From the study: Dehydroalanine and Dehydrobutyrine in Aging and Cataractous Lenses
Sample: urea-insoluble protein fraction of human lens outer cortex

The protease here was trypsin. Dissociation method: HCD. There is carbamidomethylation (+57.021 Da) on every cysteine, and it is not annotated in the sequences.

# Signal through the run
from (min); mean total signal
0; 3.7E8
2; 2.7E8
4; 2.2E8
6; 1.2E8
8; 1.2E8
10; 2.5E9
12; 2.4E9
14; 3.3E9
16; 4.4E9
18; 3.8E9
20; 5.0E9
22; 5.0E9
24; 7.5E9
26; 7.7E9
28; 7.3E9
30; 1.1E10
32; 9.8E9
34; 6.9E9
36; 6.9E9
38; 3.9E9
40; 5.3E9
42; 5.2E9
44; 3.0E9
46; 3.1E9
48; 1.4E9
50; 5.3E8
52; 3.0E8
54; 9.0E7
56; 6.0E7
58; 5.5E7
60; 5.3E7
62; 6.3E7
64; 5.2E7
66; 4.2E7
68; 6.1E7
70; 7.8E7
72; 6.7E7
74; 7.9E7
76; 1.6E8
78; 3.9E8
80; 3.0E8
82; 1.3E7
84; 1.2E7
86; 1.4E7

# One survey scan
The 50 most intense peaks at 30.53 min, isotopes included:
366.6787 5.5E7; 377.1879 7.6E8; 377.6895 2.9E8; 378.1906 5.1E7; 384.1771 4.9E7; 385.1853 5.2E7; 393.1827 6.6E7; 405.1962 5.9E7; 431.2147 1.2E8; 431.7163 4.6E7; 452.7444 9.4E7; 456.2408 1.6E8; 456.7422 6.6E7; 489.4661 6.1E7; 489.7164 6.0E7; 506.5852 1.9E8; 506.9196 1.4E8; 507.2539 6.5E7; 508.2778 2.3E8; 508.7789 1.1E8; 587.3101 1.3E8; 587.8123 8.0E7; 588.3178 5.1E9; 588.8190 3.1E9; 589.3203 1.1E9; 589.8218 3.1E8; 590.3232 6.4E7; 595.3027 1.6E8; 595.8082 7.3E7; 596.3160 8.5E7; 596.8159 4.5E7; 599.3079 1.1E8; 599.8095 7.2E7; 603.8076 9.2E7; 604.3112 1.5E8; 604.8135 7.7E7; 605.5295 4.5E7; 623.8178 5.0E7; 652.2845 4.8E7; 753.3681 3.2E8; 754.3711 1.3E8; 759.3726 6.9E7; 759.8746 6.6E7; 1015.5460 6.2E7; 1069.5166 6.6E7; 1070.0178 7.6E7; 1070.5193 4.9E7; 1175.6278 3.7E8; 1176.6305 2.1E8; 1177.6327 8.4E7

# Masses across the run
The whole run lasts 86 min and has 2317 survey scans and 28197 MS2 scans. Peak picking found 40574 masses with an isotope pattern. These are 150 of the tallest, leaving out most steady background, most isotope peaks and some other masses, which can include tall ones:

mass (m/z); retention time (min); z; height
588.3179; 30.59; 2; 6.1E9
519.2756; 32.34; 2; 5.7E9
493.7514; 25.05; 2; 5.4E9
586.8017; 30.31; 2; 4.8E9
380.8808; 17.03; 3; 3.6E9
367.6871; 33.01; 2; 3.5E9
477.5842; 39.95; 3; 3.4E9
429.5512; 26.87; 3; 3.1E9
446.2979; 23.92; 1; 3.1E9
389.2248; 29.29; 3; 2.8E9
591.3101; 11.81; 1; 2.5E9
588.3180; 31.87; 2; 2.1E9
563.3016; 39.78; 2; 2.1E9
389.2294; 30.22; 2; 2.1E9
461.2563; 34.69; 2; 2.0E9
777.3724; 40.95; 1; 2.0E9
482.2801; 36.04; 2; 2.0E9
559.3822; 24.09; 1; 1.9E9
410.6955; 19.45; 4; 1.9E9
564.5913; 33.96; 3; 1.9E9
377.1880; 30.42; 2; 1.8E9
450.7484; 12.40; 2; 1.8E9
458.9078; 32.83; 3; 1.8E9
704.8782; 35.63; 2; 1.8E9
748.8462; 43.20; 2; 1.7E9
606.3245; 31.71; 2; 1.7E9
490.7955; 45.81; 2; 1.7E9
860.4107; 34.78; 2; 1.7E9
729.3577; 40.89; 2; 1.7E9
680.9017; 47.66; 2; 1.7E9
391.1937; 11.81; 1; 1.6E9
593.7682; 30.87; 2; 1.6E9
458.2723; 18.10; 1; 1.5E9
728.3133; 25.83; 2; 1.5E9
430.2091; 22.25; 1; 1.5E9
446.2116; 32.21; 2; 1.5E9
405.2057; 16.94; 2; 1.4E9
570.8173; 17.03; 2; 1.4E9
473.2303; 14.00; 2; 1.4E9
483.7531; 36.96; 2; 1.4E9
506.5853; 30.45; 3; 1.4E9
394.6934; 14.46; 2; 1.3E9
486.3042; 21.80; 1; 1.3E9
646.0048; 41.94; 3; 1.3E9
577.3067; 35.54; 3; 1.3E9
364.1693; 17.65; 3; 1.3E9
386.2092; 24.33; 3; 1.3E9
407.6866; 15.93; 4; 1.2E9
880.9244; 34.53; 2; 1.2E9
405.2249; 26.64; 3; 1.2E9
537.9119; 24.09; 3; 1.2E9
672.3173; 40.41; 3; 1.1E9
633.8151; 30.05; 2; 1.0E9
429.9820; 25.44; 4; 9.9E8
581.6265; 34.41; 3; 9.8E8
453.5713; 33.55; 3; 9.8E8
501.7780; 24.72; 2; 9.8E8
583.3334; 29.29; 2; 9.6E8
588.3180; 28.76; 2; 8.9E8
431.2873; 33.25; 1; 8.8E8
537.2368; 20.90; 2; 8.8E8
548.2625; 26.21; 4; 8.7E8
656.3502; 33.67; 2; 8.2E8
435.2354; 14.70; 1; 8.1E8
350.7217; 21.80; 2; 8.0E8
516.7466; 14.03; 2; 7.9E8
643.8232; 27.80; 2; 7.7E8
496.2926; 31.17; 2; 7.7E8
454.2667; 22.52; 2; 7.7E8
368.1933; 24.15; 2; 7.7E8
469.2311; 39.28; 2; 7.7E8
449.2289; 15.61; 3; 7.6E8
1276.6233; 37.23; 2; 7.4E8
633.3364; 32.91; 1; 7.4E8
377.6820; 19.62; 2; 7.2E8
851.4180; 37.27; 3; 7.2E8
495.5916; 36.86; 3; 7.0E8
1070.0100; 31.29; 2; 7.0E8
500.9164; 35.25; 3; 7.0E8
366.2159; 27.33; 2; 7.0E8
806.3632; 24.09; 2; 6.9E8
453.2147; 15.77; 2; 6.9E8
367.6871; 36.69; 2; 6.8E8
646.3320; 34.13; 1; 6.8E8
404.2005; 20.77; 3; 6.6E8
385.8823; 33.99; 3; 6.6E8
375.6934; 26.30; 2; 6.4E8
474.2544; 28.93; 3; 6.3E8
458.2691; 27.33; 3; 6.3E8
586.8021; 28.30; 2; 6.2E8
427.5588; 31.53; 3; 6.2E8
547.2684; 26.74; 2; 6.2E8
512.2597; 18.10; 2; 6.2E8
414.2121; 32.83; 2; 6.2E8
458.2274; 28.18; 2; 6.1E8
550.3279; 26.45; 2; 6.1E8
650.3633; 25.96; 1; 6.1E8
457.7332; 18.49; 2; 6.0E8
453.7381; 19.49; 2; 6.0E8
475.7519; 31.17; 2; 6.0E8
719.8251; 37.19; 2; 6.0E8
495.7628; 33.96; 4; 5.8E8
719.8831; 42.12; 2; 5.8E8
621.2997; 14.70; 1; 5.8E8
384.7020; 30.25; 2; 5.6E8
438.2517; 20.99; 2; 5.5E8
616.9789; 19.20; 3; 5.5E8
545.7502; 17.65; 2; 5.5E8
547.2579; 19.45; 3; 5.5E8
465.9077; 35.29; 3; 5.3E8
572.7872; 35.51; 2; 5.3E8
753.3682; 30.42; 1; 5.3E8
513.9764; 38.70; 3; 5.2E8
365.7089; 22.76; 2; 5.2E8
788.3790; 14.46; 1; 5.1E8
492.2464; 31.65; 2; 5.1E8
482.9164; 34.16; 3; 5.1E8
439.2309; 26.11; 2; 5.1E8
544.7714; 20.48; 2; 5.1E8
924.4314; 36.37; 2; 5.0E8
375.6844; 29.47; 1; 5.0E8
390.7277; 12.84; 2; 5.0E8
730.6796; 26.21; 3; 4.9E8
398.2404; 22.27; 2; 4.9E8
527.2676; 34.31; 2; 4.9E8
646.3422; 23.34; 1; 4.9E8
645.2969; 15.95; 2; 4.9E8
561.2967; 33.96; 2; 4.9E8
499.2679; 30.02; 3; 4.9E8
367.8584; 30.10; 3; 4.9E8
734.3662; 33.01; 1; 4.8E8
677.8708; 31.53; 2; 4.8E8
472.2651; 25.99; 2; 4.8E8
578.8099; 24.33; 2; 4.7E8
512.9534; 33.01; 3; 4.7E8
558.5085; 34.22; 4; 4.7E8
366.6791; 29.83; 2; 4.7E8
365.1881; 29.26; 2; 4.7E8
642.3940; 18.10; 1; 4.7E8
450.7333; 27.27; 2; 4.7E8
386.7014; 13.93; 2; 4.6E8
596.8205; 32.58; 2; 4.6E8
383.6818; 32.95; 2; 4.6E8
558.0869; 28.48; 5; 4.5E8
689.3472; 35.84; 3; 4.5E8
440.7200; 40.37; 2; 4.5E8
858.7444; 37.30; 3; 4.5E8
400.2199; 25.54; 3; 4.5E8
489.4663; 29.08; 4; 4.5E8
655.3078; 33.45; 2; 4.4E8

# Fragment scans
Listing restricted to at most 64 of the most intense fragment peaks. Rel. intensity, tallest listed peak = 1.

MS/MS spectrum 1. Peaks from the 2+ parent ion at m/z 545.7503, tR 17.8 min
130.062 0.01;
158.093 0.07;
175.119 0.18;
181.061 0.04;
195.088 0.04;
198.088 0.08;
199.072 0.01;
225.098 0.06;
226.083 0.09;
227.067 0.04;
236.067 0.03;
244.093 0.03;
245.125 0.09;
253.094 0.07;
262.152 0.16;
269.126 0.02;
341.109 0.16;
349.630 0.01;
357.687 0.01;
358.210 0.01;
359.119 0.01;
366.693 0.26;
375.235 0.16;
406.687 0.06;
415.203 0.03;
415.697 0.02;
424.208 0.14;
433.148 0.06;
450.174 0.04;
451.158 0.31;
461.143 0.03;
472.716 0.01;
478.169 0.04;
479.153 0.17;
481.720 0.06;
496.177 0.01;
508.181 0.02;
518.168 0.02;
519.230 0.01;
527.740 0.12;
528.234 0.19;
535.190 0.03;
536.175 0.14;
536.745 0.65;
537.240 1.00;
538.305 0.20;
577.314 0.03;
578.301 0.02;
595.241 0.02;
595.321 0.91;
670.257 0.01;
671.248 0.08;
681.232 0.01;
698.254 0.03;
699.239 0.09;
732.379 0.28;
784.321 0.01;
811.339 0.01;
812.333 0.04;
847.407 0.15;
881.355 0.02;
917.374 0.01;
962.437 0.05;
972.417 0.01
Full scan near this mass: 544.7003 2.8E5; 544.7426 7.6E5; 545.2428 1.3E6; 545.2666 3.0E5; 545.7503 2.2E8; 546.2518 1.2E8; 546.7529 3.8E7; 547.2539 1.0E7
Rank 1: QDDHGYISR (99%)
Protein: Alpha-crystallin A chain (CRYAA, P02489)
Ions assigned: p-NH3++ at 537.240 | y5 at 595.321 | p-H2O++ at 536.745 | y6 at 732.379 | y6++ at 366.693 | y4 at 538.305 | y1 at 175.119 | b4-NH3 at 479.153 | y3 at 375.235 | b3-H2O at 341.109 | y2 at 262.152 | y7 at 847.407 | y7++ at 424.208 | b5-NH3 at 536.175 | y2-NH3 at 245.125 | b2-H2O at 226.083 | b6-NH3 at 699.239 | internal DH at 253.094 | y1-NH3 at 158.093 | y8++ at 481.720 | internal DH-CO at 225.098 | y8 at 962.437 | b4-H2O at 478.169 | b2-NH3 at 227.067 | internal HG at 195.088 | y7-H2O++ at 415.203 | b6-H2O at 698.254 | y5-H2O at 577.314 | b5-H2O at 535.190 | b2 at 244.093 | y7-NH3++ at 415.697 | y8-H2O++ at 472.716 | b6-H2O++ at 349.630 | y3-NH3 at 358.210 | b7-H2O at 811.339 | b4 at 496.177 | b3 at 359.119 | y6-H2O++ at 357.687

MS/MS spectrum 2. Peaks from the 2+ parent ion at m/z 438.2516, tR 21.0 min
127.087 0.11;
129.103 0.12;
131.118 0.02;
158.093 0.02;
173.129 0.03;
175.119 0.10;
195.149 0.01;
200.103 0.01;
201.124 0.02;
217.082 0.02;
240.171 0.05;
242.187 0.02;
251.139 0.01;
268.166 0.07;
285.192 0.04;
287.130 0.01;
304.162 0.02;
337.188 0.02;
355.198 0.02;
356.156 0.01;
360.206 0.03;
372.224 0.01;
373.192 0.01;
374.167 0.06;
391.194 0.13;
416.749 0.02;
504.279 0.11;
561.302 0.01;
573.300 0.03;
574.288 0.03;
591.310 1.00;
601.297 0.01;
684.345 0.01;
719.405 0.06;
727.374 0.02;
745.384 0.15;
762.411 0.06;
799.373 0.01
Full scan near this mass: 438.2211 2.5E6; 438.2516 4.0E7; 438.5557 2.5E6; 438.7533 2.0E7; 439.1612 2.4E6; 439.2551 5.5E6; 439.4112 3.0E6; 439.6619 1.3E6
Rank 1: GVKTDLSR (90%)
Protein: Isoform 4 of Zinc finger protein 415 (ZNF415, Q09FC8-4)
Ions assigned: y5 at 591.310 | a2 at 129.103 | y1 at 175.119 | b3-NH3 at 268.166 | y6 at 719.405 | b3 at 285.192 | internal LS-CO at 173.129 | y5-H2O at 573.300 | y6++ at 360.206 | y5-NH3 at 574.288 | internal TD at 217.082 | y1-NH3 at 158.093 | internal LS at 201.124 | b5++ at 251.139

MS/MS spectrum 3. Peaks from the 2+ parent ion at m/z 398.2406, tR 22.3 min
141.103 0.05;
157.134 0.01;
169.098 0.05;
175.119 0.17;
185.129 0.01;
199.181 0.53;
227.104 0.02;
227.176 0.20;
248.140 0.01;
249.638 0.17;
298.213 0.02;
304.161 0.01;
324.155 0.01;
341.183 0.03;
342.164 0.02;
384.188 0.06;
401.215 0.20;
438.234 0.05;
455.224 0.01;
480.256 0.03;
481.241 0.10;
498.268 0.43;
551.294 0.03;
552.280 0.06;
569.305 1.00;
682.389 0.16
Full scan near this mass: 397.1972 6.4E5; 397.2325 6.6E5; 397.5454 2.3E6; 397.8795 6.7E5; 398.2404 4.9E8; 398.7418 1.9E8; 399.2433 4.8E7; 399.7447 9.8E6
Rank 1: IIAPPER (99%)
Protein: Actin, cytoplasmic 2 (ACTG1, P63261) (or a close relative)
Ions assigned: y5 at 569.305 | a2 at 199.181 | y4 at 498.268 | b2 at 227.176 | y3 at 401.215 | y4++ at 249.638 | y1 at 175.119 | y6 at 682.389 | y4-NH3 at 481.241 | y3-NH3 at 384.188 | y5-NH3 at 552.280 | internal AP-CO at 141.103 | internal AP at 169.098 | y5-H2O at 551.294 | y4-H2O at 480.256 | b3 at 298.213 | internal PE at 227.104 | y2 at 304.161 | internal IA at 185.129 | internal IA-CO at 157.134 | internal PPE at 324.155

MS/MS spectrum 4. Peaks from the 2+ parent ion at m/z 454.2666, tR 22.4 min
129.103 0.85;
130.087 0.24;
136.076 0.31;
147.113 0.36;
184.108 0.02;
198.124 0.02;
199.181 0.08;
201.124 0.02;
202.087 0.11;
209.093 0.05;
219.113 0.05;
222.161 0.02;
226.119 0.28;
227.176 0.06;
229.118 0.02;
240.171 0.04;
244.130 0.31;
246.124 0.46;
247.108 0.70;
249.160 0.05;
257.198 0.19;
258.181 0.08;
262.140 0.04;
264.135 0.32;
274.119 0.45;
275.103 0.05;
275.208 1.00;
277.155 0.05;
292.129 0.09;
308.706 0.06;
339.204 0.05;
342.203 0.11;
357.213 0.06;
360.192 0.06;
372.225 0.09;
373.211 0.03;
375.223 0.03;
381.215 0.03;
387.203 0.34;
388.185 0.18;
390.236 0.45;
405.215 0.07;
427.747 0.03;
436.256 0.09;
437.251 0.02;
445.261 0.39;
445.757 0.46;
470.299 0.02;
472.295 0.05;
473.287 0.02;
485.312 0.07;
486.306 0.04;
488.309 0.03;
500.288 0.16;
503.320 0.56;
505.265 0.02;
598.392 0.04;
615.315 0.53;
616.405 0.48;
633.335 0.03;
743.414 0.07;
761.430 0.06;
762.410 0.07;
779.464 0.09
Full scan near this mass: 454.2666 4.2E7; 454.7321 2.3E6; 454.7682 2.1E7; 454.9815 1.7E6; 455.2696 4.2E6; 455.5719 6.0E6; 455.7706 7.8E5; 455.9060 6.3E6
Rank 1: QYLLDKK (99%)
Protein: Gamma-crystallin S (CRYGS, P22914)
Ions assigned: y2 at 275.208 | y1-H2O at 129.103 | y4 at 503.320 | b5-H2O at 615.315 | y5 at 616.405 | p-NH3++ at 445.757 | b2-H2O at 274.119 | y3 at 390.236 | p-H2O++ at 445.261 | y1 at 147.113 | b3-H2O at 387.203 | a2 at 264.135 | imm(Y) at 136.076 | internal DK at 244.130 | y1-NH3 at 130.087 | y2-H2O at 257.198 | b3-NH3 at 388.185 | b4-H2O at 500.288 | internal LLD at 342.203 | y6 at 779.464 | y3-H2O at 372.225 | b2 at 292.129 | internal LL-CO at 199.181 | y2-NH3 at 258.181 | b3 at 405.215 | b6-H2O at 743.414 | y4-H2O at 485.312 | internal LDK at 357.213 | y5++ at 308.706 | internal LL at 227.176 | b2-NH3 at 275.103 | internal YL-CO at 249.160 | internal YL at 277.155 | y5-H2O at 598.392 | b6++ at 381.215 | y3-NH3 at 373.211 | internal YLLD at 505.265 | internal LLDK at 470.299 | internal LD at 229.118 | internal LD-CO at 201.124

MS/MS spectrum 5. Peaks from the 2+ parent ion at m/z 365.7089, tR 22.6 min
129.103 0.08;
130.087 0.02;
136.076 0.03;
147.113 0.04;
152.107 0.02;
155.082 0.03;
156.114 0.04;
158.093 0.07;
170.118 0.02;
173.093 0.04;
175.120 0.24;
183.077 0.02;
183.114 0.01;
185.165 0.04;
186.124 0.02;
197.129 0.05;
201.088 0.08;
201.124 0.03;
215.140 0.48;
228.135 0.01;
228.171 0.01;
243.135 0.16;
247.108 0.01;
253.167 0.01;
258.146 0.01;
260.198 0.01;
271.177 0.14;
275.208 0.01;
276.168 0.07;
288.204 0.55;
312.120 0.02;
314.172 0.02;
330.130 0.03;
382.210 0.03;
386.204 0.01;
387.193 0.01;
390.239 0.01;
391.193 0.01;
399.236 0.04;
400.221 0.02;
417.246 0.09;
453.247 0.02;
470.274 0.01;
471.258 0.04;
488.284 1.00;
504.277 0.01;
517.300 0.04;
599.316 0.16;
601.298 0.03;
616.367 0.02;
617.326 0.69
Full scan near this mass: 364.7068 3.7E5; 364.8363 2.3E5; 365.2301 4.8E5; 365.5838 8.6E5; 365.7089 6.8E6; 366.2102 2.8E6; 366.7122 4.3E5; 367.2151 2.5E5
Rank 1: LEAGNVK (95%)
Protein: Fibrillin-1 (FBN1, P35555)
Ions assigned: y5 at 488.284 | y6 at 617.326 | a2 at 215.140 | b2 at 243.135 | y6-H2O at 599.316 | y4 at 417.246 | internal EA at 201.088 | y1-H2O at 129.103 | internal EA-CO at 173.093 | y5-NH3 at 471.258 | y4-H2O at 399.236 | y1 at 147.113 | y1-NH3 at 130.087 | b3 at 314.172 | internal EA-H2O at 183.077 | y4-NH3 at 400.221 | y2-H2O at 228.171

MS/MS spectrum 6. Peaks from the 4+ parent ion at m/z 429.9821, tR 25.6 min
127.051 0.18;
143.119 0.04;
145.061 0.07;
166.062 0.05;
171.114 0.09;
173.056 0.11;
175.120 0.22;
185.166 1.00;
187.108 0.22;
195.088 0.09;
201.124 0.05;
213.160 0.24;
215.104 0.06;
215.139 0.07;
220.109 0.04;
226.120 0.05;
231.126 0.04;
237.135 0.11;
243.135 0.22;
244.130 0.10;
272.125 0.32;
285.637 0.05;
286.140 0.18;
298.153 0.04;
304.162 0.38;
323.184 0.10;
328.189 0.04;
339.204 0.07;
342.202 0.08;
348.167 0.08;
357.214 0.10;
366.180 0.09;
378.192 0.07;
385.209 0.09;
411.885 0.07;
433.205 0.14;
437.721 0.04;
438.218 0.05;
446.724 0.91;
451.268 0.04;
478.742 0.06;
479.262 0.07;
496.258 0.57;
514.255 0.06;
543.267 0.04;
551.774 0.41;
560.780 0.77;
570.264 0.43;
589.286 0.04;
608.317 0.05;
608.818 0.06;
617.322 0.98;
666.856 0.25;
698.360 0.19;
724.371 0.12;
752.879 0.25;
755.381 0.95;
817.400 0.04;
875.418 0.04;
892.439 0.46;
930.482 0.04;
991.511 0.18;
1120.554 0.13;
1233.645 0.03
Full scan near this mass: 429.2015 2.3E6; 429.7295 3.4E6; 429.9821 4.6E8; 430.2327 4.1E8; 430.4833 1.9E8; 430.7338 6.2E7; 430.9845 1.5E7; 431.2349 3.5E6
Rank 1: VLGDVIEVHGKHEER (99%)
Protein: Alpha-crystallin B chain (CRYAB, P02511)
Ions assigned: a2 at 185.166 | y10++ at 617.322 | y6 at 755.381 | y7++ at 446.724 | y9++ at 560.780 | y8++ at 496.258 | y7 at 892.439 | y4 at 570.264 | y9-H2O++ at 551.774 | y2 at 304.162 | internal GDV at 272.125 | y13++ at 752.879 | y11++ at 666.856 | b2 at 213.160 | internal DV-CO at 187.108 | y1 at 175.120 | internal IE at 243.135 | y5 at 698.360 | internal LGD at 286.140 | y8 at 991.511 | y3 at 433.205 | y9 at 1120.554 | y12++ at 724.371 | internal GD at 173.056 | internal VH at 237.135 | internal HGK at 323.184 | a4 at 357.214 | b4 at 385.209 | internal HG at 195.088 | internal EVH at 366.180 | internal LG at 171.114 | internal VIE at 342.202 | internal EVH-H2O at 348.167 | y6++ at 378.192 | internal IE-CO at 215.139 | y10+++ at 411.885 | internal IEVH at 479.262 | internal GD-CO at 145.061 | internal DV at 215.104 | y10-H2O++ isotope at 608.818 | y10-H2O++ at 608.317 | y4++ at 285.637 | y7-NH3 at 875.418 | y7+++ at 298.153 | internal DVI at 328.189 | y7-H2O++ at 437.721 | internal LG-CO at 143.119 | y10 at 1233.645

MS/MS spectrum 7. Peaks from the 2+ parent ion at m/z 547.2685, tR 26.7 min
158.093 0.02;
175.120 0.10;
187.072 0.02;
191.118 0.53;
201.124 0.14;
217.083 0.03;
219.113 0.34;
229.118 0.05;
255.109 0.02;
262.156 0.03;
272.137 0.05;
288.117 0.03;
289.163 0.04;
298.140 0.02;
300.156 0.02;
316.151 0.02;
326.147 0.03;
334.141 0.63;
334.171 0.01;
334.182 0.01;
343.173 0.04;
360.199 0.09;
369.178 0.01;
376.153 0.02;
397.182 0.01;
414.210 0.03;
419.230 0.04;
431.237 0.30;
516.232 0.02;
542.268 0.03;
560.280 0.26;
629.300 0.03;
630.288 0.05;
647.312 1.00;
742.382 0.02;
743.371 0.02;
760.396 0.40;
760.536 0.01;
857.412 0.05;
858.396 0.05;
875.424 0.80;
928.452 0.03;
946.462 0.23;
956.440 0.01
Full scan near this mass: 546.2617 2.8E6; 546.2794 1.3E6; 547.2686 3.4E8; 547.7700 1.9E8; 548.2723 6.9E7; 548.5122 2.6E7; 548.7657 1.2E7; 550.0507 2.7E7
Rank 1: FADLSEAANR (99%)
Protein: Vimentin (VIM, P08670)
Ions assigned: y6 at 647.312 | y8 at 875.424 | b3 at 334.141 | a2 at 191.118 | y7 at 760.396 | b2 at 219.113 | y4 at 431.237 | y5 at 560.280 | y9 at 946.462 | internal LS at 201.124 | y1 at 175.120 | y3 at 360.199 | y6-NH3 at 630.288 | y2-NH3 at 272.137 | y8-NH3 at 858.396 | y8-H2O at 857.412 | internal DL at 229.118 | y2 at 289.163 | y3-NH3 at 343.173 | y4-NH3 at 414.210 | y6-H2O at 629.300 | y5-H2O at 542.268 | internal SE at 217.083 | y9-H2O at 928.452 | y1-NH3 at 158.093 | internal DLS at 316.151 | internal DLS-H2O at 298.140 | y7-NH3 at 743.371 | y7-H2O at 742.382 | internal ADL at 300.156 | internal AD at 187.072

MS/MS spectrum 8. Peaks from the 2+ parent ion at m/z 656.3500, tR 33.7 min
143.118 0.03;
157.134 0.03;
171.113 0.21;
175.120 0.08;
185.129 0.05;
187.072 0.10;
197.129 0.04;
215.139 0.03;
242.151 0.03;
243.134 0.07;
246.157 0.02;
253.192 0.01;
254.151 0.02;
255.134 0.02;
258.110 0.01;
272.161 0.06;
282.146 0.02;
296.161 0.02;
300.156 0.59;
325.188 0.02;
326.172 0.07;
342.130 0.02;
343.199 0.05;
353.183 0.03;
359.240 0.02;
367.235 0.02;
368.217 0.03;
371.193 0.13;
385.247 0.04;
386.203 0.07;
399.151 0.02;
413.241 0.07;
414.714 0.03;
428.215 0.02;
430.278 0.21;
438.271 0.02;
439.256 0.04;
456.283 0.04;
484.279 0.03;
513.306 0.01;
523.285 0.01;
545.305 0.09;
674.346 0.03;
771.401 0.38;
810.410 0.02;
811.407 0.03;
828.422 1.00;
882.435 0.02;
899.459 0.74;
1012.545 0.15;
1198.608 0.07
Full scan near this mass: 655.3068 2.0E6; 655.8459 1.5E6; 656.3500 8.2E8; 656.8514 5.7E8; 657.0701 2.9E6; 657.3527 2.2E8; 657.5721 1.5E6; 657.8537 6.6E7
Rank 1: LGELAGPEDALAR (99%)
Protein: Filensin (BFSP1, Q12934)
Ions assigned: y8 at 828.422 | y9 at 899.459 | b3 at 300.156 | y7 at 771.401 | y4 at 430.278 | b2 at 171.113 | y10 at 1012.545 | internal GELA at 371.193 | internal GE at 187.072 | y5 at 545.305 | y1 at 175.120 | internal EL at 243.134 | b4 at 413.241 | y12 at 1198.608 | y7++ at 386.203 | a3 at 272.161 | internal LA at 185.129 | a5 at 456.283 | a4 at 385.247 | internal EL-CO at 215.139 | y8++ at 414.714 | internal LAG at 242.151 | y6 at 674.346 | internal LA-CO at 157.134 | b5 at 484.279 | a2 at 143.118 | y2 at 246.157 | internal PED at 342.130 | y3 at 359.240 | y8-H2O at 810.410 | b3-H2O at 282.146 | internal GPED at 399.151 | b6-H2O at 523.285

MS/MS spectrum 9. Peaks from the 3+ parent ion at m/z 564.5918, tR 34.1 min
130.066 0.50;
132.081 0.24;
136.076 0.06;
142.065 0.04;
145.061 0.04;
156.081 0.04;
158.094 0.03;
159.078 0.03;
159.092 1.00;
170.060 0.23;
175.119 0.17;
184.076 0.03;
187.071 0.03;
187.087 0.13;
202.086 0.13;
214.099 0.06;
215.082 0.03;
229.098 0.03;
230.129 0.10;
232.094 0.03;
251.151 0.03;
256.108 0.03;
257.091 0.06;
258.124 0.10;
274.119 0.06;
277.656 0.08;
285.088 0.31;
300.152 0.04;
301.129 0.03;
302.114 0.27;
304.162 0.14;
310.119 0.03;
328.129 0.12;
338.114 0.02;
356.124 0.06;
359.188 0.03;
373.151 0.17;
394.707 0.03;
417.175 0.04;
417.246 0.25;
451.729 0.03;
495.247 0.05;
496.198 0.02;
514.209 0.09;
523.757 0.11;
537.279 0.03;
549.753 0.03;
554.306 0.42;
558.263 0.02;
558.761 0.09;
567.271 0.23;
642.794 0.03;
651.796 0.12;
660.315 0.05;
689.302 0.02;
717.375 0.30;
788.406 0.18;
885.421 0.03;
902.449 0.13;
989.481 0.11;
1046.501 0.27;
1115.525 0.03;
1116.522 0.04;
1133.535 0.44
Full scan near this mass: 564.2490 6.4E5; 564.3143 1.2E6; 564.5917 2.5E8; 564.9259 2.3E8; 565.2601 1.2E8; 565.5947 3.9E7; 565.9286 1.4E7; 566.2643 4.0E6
Rank 1: WDAWSGSNAYHIER (99%)
Protein: Beta-crystallin A3 (CRYBA1, P05813)
Ions assigned: imm(W) at 159.092 | y10 at 1133.535 | y4 at 554.306 | y5 at 717.375 | b2 at 302.114 | y9 at 1046.501 | y3 at 417.246 | y10++ at 567.271 | y6 at 788.406 | y1 at 175.119 | b3 at 373.151 | y2 at 304.162 | y7 at 902.449 | y11-NH3++ at 651.796 | y8 at 989.481 | y9++ at 523.757 | internal AW-CO at 230.129 | internal AW at 258.124 | y10-NH3++ at 558.761 | y4++ at 277.656 | a2 at 274.119 | imm(Y) at 136.076 | y11++ at 660.315 | y8++ at 495.247 | internal SG at 145.061 | internal DA-CO at 159.078 | y7++ at 451.729 | y6++ at 394.707 | y7-NH3 at 885.421 | y4-NH3 at 537.279 | y10-H2O at 1115.525 | internal DA at 187.071 | internal YH at 301.129 | y5++ at 359.188 | internal HI at 251.151 | internal SGS at 232.094 | y1-NH3 at 158.094 | y10-H2O++ at 558.263

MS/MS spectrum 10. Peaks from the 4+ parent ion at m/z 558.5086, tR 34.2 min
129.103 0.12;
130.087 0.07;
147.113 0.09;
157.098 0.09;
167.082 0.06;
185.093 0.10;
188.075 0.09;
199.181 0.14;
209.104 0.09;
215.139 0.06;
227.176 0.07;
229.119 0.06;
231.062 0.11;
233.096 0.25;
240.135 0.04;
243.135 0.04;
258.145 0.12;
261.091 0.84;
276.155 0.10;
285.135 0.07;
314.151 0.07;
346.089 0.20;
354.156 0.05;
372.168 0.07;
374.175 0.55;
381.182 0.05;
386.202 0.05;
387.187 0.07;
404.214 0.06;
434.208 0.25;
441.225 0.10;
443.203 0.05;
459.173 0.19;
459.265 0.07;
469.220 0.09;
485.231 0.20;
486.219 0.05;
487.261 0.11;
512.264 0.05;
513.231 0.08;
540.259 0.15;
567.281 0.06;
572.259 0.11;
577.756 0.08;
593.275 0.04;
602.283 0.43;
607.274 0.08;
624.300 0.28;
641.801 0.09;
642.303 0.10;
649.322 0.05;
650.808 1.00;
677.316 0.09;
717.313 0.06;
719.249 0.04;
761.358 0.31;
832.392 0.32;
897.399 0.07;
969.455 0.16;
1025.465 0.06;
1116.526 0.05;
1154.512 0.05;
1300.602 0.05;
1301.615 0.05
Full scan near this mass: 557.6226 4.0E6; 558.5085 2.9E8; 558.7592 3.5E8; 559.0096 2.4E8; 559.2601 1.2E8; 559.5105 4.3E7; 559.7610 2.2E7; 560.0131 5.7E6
Rank 1: MEIIDDDVPSFHAHGYQEK (99%)
Protein: Beta-crystallin B2 (CRYBB2, P43320)
Ions assigned: y11++ at 650.808 | b2 at 261.091 | b3 at 374.175 | b5 at 602.283 | y7 at 832.392 | y6 at 761.358 | y5 at 624.300 | a2 at 233.096 | y11+++ at 434.208 | y8++ at 485.231 | internal DDD at 346.089 | internal IDDD at 459.173 | y8 at 969.455 | internal PSFHA at 540.259 | internal II-CO at 199.181 | y2-H2O at 258.145 | y1-H2O at 129.103 | b4 at 487.261 | internal DD at 231.062 | y2 at 276.155 | y11-H2O++ isotope at 642.303 | internal PS at 185.093 | internal PSFH at 469.220 | internal PSFHAH at 677.316 | internal PS-CO at 157.098 | internal HA at 209.104 | y11-H2O++ at 641.801 | y1 at 147.113 | y5-NH3 at 607.274 | y3-NH3 at 387.187 | internal FH at 285.135 | a4 at 459.265 | y1-NH3 at 130.087 | internal SFH at 372.168 | internal II at 227.176 | y4 at 567.281 | b6 at 717.313 | y3 at 404.214 | internal PS-H2O at 167.082 | internal ID at 229.119 | internal EI-CO at 215.139 | internal SFH-H2O at 354.156 | y3-H2O at 386.202 | y6++ at 381.182 | internal SFHA at 443.203 | y9 at 1116.526 | y11 isotope at 1301.615 | y11 at 1300.602 | y10-H2O++ at 593.275 | internal EI at 243.135

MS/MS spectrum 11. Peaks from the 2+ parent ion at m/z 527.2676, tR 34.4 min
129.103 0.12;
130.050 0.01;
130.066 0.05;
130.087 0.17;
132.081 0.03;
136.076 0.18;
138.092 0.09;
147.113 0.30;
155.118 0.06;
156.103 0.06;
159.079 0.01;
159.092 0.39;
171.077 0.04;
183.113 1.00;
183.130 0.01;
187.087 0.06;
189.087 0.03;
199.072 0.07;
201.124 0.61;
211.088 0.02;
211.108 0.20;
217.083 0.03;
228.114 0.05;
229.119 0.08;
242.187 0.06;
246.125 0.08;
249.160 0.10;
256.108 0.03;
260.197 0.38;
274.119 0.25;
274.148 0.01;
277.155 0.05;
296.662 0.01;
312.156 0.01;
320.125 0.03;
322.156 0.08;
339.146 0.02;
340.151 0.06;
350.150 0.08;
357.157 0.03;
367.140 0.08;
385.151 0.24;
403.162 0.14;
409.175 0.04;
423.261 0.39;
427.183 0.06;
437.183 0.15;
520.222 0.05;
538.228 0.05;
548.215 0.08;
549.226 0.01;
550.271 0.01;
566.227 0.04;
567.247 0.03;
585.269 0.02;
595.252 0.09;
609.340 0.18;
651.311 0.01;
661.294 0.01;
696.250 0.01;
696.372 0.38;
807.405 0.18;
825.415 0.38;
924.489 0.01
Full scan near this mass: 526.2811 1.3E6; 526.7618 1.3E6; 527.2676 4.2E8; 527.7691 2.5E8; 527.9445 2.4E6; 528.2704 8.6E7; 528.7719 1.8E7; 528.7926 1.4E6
Rank 1: EVESWYLK (99%)
Protein: Lactase-like protein (LCTL, Q6UWM7)
Ions assigned: a2 at 201.124 | imm(W) at 159.092 | y3 at 423.261 | y2 at 260.197 | y6 at 825.415 | y5 at 696.372 | y1 at 147.113 | internal SW at 274.119 | internal ESW-H2O at 385.151 | b2-H2O at 211.108 | y4 at 609.340 | y6-H2O at 807.405 | imm(Y) at 136.076 | y1-NH3 at 130.087 | internal SWY at 437.183 | internal ESW at 403.162 | y1-H2O at 129.103 | internal YL-CO at 249.160 | internal SW-CO at 246.125 | internal WY at 350.150 | internal WY-CO at 322.156 | b2 at 229.119 | internal ES-H2O at 199.072 | b4-H2O at 427.183 | b3-H2O at 340.151 | y2-H2O at 242.187 | internal YL at 277.155 | internal ESWY at 566.227 | internal ES at 217.083 | internal SW-H2O at 256.108 | internal ES-CO at 189.087 | y4-NH3++ at 296.662 | y7 at 924.489 | internal SWYL at 550.271

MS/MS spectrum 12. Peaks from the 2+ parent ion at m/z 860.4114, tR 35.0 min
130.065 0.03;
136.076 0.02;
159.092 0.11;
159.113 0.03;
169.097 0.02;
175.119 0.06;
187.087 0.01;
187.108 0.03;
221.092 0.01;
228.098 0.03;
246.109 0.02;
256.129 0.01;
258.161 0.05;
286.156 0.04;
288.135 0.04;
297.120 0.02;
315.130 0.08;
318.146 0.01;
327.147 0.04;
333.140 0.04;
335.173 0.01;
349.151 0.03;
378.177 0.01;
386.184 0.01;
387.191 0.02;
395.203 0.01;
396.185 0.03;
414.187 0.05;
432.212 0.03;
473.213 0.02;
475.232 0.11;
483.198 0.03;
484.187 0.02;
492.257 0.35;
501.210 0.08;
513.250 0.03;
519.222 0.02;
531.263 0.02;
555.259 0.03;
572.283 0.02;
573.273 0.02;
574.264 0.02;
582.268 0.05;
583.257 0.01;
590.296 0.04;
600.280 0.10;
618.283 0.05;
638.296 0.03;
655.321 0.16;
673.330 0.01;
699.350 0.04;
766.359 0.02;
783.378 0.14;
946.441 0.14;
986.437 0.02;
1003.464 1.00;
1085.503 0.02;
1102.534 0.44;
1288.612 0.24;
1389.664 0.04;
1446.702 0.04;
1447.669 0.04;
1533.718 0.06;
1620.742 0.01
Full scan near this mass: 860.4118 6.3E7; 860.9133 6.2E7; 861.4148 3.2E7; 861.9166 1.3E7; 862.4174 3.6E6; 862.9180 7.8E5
Rank 1: VSSGTWVGYQYPGYR (99%)
Protein: Beta-crystallin B1 (CRYBB1, P53674)
Ions assigned: y8 at 1003.464 | y9 at 1102.534 | y4 at 492.257 | y10 at 1288.612 | y5 at 655.321 | y6 at 783.378 | y7 at 946.441 | y4-NH3 at 475.232 | imm(W) at 159.092 | b6-H2O at 600.280 | y1 at 175.119 | y13 at 1533.718 | internal WV-CO at 258.161 | b6 at 618.283 | y11 at 1389.664 | internal SSGT at 333.140 | b7-H2O at 699.350 | y12 at 1446.702 | internal WV at 286.156 | a6 at 590.296 | internal TW at 288.135 | b2 at 187.108 | y5-NH3 at 638.296 | b5 at 432.212 | internal SGT-H2O at 228.098 | internal GYQ at 349.151 | a2 at 159.113 | internal SGT at 246.109 | y6-NH3 at 766.359 | y9-NH3 at 1085.503 | imm(Y) at 136.076 | y8-NH3 at 986.437 | b2-H2O at 169.097 | y3-NH3 at 378.177 | internal YPG at 318.146 | y3 at 395.203 | b3-H2O at 256.129 | internal GY at 221.092 | y14 at 1620.742

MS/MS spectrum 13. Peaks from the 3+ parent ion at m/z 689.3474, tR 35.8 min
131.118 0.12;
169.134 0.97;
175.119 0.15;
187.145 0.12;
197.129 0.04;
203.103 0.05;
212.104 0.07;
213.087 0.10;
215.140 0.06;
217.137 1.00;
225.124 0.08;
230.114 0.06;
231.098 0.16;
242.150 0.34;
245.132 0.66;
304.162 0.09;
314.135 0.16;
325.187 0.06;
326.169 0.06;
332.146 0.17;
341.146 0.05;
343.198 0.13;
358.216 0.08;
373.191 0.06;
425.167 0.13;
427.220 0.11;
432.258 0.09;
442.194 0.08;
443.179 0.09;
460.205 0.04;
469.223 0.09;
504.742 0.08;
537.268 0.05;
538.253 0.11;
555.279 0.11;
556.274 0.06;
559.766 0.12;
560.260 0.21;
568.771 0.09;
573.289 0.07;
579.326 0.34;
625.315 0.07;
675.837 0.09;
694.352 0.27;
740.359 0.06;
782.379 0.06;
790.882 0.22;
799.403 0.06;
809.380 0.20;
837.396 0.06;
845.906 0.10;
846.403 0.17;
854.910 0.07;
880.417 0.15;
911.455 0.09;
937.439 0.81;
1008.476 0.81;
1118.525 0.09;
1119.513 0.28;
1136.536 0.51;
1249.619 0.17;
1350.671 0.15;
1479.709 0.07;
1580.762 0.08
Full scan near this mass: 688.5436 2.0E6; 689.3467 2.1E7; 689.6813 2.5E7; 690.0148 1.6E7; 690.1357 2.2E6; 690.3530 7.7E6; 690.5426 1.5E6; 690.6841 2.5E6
Rank 1: LMLQTETIQAGADDFKER (99%)
Protein: Phakinin (BFSP2, Q13515)
Ions assigned: a2 at 217.137 | y9 at 1008.476 | y8 at 937.439 | b2 at 245.132 | y10 at 1136.536 | y4 at 579.326 | internal LQ at 242.150 | y10-NH3 at 1119.513 | y5 at 694.352 | y14++ at 790.882 | y10-NH3++ at 560.260 | y6 at 809.380 | internal TET at 332.146 | y15-NH3++ at 846.403 | y11 at 1249.619 | internal TET-H2O at 314.135 | internal TE at 231.098 | y12 at 1350.671 | y7 at 880.417 | y1 at 175.119 | internal LQT at 343.198 | internal TI-CO at 187.145 | y10-H2O++ at 559.766 | y15-H2O++ at 845.906 | internal TE-H2O at 213.087 | y12++ at 675.837 | y2 at 304.162 | y3 at 432.258 | y10++ at 568.771 | y10-H2O at 1118.525 | y8++ at 469.223 | y16++ at 911.455 | y14 at 1580.762 | b3 at 358.216 | y9++ at 504.742 | y11++ at 625.315 | internal QT-H2O at 212.104 | y15++ at 854.910 | y13 at 1479.709 | y13++ at 740.359 | internal LQT-H2O at 325.187 | internal TI at 215.140 | internal MLQ at 373.191 | internal QT at 230.114 | b7-H2O at 799.403 | internal TE-CO at 203.103 | internal QTET at 460.205 | internal TI-H2O at 197.129

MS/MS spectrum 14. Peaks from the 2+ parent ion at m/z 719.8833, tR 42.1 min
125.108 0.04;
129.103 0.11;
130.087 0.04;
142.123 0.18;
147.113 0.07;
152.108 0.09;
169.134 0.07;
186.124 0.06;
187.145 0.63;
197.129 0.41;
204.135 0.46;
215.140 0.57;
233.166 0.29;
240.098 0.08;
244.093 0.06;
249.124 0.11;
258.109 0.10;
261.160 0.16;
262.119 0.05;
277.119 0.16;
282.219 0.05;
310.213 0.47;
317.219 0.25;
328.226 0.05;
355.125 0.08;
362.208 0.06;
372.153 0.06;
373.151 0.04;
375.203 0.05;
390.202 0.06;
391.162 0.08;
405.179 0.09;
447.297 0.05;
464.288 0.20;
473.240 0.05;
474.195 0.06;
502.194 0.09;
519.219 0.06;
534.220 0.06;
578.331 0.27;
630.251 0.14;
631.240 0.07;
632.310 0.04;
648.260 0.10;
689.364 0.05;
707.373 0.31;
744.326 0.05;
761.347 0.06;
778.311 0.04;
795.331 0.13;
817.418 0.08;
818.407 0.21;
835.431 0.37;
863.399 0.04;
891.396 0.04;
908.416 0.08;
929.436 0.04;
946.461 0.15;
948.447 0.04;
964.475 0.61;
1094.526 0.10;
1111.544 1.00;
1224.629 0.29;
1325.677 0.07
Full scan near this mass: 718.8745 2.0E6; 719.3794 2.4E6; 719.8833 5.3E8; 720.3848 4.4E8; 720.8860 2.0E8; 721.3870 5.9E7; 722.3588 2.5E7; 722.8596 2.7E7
Rank 1: LTIFEQENFLGK (99%)
Protein: Beta-crystallin A4 (CRYBA4, P53673)
Ions assigned: y9 at 1111.544 | a2 at 187.145 | y8 at 964.475 | b2 at 215.140 | b3-H2O at 310.213 | y2 at 204.135 | b2-H2O at 197.129 | y7 at 835.431 | y6 at 707.373 | internal IF-CO at 233.166 | y10 at 1224.629 | y5 at 578.331 | y3 at 317.219 | y7-NH3 at 818.407 | y4 at 464.288 | internal FE at 277.119 | internal IF at 261.160 | y8-H2O at 946.461 | y1-H2O at 129.103 | internal FE-CO at 249.124 | internal EQ at 258.109 | y9-NH3 at 1094.526 | internal FEQ at 405.179 | y7-H2O at 817.418 | internal ENF at 391.162 | internal EQ-H2O at 240.098 | y11 at 1325.677 | y1 at 147.113 | internal QENF at 519.219 | internal TIF at 362.208 | y2-H2O at 186.124 | internal EN at 244.093 | internal QEN at 372.153 | internal FEQE at 534.220 | internal IFE at 390.202 | y6-H2O at 689.364 | internal NFL at 375.203 | b3 at 328.226 | internal NF at 262.119 | internal ENF-H2O at 373.151 | y1-NH3 at 130.087

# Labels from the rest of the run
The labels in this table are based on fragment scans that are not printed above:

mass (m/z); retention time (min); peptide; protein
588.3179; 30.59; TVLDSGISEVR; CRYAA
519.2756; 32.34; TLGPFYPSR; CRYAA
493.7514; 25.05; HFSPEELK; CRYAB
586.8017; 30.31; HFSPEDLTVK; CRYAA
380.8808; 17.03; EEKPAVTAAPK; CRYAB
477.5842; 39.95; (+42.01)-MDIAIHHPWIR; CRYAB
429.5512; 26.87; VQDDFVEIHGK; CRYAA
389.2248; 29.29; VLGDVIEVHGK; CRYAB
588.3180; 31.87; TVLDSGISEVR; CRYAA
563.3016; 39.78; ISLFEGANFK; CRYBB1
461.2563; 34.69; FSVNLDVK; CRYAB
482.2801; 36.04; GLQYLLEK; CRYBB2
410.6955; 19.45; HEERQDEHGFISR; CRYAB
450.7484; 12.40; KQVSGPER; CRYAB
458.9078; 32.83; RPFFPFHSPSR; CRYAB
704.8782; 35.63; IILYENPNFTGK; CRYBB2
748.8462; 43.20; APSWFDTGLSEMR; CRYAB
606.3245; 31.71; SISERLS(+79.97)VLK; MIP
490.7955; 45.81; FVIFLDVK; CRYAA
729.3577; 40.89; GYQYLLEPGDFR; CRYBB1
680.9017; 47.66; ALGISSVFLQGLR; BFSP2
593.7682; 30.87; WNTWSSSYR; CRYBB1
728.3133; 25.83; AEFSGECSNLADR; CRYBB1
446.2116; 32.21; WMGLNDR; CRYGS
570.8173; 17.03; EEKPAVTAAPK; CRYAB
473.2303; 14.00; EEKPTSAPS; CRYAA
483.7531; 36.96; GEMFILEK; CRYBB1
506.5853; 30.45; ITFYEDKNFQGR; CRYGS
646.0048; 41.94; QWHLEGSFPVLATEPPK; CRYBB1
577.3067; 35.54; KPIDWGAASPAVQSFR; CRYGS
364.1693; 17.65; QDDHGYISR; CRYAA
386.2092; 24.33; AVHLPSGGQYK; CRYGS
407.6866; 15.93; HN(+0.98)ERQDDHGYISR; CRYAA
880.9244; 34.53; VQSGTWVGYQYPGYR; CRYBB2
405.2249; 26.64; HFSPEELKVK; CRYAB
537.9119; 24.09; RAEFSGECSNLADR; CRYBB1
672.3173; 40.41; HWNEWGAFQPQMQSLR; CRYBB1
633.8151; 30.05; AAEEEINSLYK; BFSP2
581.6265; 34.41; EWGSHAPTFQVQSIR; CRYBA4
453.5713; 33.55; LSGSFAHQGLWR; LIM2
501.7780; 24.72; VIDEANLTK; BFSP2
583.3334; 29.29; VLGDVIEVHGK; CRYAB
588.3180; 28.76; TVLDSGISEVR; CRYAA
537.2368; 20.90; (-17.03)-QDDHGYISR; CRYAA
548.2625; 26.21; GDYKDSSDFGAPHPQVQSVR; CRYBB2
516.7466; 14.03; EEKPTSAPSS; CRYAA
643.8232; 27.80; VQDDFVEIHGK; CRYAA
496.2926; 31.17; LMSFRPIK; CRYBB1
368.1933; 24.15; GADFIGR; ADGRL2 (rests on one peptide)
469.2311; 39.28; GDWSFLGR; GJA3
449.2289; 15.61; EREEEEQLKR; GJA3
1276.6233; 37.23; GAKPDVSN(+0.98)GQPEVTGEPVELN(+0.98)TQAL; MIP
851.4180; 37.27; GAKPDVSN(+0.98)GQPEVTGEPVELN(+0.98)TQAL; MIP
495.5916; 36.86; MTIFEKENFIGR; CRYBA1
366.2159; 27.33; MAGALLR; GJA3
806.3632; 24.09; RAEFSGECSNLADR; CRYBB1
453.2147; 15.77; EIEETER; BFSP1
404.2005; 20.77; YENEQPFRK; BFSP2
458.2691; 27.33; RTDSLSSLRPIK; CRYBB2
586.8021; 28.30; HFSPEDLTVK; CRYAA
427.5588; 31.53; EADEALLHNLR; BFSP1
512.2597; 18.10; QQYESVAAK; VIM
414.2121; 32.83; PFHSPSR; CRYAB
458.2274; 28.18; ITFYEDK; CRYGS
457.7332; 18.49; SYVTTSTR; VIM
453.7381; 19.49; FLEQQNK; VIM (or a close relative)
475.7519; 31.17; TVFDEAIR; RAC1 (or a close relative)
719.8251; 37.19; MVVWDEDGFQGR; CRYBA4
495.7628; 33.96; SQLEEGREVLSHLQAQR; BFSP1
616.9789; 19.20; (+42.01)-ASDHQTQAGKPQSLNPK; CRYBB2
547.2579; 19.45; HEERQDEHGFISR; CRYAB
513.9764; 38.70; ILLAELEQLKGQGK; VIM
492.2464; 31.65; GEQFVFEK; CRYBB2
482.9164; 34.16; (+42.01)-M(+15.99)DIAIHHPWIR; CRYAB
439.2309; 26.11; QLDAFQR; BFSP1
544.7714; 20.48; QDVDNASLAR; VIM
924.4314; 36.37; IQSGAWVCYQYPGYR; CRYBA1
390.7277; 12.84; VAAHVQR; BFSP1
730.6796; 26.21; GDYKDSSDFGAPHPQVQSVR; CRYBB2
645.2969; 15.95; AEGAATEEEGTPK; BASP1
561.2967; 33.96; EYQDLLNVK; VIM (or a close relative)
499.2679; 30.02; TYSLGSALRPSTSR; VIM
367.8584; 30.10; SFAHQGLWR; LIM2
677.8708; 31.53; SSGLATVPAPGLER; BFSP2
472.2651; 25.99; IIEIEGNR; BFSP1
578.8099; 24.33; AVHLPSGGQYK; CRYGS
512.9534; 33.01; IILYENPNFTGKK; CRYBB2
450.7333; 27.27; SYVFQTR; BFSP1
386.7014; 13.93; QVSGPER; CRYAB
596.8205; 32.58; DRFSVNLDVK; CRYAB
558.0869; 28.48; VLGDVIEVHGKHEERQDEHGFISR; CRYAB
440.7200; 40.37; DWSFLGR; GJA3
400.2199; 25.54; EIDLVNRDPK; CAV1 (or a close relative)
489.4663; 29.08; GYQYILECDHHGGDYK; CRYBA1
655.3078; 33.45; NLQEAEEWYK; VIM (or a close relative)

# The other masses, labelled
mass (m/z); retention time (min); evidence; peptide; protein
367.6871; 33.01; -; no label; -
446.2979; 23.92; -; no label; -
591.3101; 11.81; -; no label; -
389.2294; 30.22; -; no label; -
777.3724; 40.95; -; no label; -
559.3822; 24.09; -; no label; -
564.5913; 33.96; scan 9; WDAWSGSNAYHIER; CRYBA1
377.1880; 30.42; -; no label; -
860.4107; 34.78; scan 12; VSSGTWVGYQYPGYR; CRYBB1
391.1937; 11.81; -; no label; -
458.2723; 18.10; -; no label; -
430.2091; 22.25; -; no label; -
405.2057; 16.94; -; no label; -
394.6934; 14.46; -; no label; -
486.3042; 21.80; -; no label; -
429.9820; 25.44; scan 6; VLGDVIEVHGKHEER; CRYAB
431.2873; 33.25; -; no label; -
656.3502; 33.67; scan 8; LGELAGPEDALAR; BFSP1
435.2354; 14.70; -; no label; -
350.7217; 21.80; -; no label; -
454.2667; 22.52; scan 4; QYLLDKK; CRYGS
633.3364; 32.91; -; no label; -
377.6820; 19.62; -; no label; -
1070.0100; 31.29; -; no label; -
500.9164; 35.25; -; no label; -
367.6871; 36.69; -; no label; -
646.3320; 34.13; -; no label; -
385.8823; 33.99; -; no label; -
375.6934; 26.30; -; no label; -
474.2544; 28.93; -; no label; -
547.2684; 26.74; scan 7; FADLSEAANR; VIM
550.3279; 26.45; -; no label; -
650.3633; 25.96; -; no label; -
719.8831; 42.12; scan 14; LTIFEQENFLGK; CRYBA4
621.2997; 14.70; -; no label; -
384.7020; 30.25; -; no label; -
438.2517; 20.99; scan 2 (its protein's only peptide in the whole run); GVKTDLSR; ZNF415 (rests on one peptide)
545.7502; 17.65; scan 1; QDDHGYISR; CRYAA
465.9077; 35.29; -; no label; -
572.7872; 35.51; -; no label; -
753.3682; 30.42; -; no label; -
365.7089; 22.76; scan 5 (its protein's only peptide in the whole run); LEAGNVK; FBN1 (rests on one peptide)
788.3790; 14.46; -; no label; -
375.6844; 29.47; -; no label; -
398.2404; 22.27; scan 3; IIAPPER; ACTG1 (or a close relative)
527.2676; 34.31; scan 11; EVESWYLK; LCTL
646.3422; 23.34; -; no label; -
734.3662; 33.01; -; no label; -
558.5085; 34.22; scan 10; MEIIDDDVPSFHAHGYQEK; CRYBB2
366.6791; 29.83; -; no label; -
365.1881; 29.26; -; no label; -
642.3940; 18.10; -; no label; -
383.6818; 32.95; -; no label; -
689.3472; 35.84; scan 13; LMLQTETIQAGADDFKER; BFSP2
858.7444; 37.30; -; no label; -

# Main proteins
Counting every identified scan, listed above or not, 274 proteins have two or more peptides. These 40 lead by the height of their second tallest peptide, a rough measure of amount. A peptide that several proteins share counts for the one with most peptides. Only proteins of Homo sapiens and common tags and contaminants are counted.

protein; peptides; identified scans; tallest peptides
Alpha-crystallin A chain (CRYAA, P02489); 66; 1056; 6.1E9 5.7E9 4.8E9
Alpha-crystallin B chain (CRYAB, P02511); 86; 1182; 5.4E9 3.6E9 3.4E9
Beta-crystallin B1 (CRYBB1, P53674); 58; 584; 2.6E9 2.1E9 1.7E9
Beta-crystallin A3 (CRYBA1, P05813); 32; 254; 2.3E9 1.9E9 1.7E9
Beta-crystallin B2 (CRYBB2, P43320); 42; 260; 2.0E9 1.8E9 1.2E9
Gamma-crystallin S (CRYGS, P22914); 27; 201; 1.5E9 1.4E9 1.3E9
Phakinin (BFSP2, Q13515); 59; 292; 1.7E9 1.0E9 9.8E8
Gap junction alpha-3 protein (GJA3, Q9Y6H8); 18; 64; 7.7E8 7.6E8 7.0E8
Lens fiber major intrinsic protein (MIP, P30301); 10; 52; 1.7E9 7.4E8 2.4E8
Filensin (BFSP1, Q12934); 66; 276; 8.2E8 6.9E8 6.2E8
Vimentin (VIM, P08670); 63; 222; 6.2E8 6.2E8 6.0E8
Beta-crystallin A4 (CRYBA4, P53673); 23; 158; 9.8E8 6.0E8 5.8E8
Lens fiber membrane intrinsic protein (LIM2, P55344); 10; 45; 9.8E8 4.9E8 8.8E7
Actin, cytoplasmic 2 (ACTG1, P63261) (or a close relative); 28; 70; 4.9E8 4.1E8 2.3E8
Caveolin-1 (CAV1, Q03135); 9; 32; 4.5E8 4.1E8 9.2E7
Ras-related C3 botulinum toxin substrate 1 (RAC1, P63000); 12; 57; 6.0E8 3.7E8 3.6E8
Aldehyde dehydrogenase 1A1 (ALDH1A1, P00352); 45; 144; 3.6E8 3.6E8 3.5E8
Carbonic anhydrase 14 (CA14, Q9ULX7); 14; 53; 3.9E8 3.5E8 2.5E8
Lactase-like protein (LCTL, Q6UWM7); 42; 147; 4.9E8 3.4E8 3.3E8
Brain acid soluble protein 1 (BASP1, P80723); 40; 194; 4.9E8 3.2E8 3.1E8
Gap junction alpha-8 protein (GJA8, P48165); 33; 81; 4.2E8 3.2E8 1.4E8
Keratin, type II cytoskeletal 1 (KRT1, P04264), a common contaminant; 40; 99; 3.6E8 2.8E8 2.6E8
Glyceraldehyde-3-phosphate dehydrogenase (GAPDH, P04406); 31; 124; 3.0E8 2.7E8 2.2E8
Lengsin (LGSN, Q5TDP6); 15; 38; 2.6E8 2.5E8 1.7E8
Gamma-crystallin C (CRYGC, P07315); 15; 48; 2.5E8 2.2E8 1.6E8
Gamma-crystallin D (CRYGD, P07320); 11; 36; 2.6E8 2.1E8 1.4E8
Sorbitol dehydrogenase (SORD, Q00796); 25; 86; 2.2E8 1.9E8 1.7E8
Collagen alpha-1(IV) chain (COL4A1, P02462); 16; 50; 2.5E8 1.7E8 1.7E8
Collagen alpha-2(IV) chain (COL4A2, P08572); 19; 62; 1.6E8 1.5E8 1.4E8
Glutathione synthetase (GSS, P48637); 26; 57; 1.7E8 1.4E8 1.0E8
Fructose-bisphosphate aldolase A (ALDOA, P04075); 23; 52; 1.9E8 1.4E8 1.1E8
Transforming protein RhoA (RHOA, P61586); 17; 39; 1.4E8 1.4E8 1.3E8
Keratin, type I cytoskeletal 9 (KRT9, P35527), a common contaminant; 31; 70; 1.6E8 1.3E8 1.2E8
Carbonyl reductase [NADPH] 1 (CBR1, P16152); 20; 56; 1.4E8 1.3E8 1.2E8
Phosphoglycerate kinase 1 (PGK1, P00558); 29; 69; 1.7E8 1.2E8 1.0E8
Limbic system-associated membrane protein (LSAMP, Q13449); 14; 33; 2.5E8 1.2E8 8.0E7
Carbonic anhydrase 4 (CA4, P22748); 11; 26; 2.2E8 9.1E7 8.2E7
Ras-related protein Rab-6A (RAB6A, P20340); 14; 30; 1.0E8 8.9E7 8.1E7
Band 4.1-like protein 2 (EPB41L2, O43491); 25; 47; 9.4E7 8.8E7 8.3E7
Protein 4.1 (EPB41, P11171); 25; 44; 9.6E7 8.8E7 7.2E7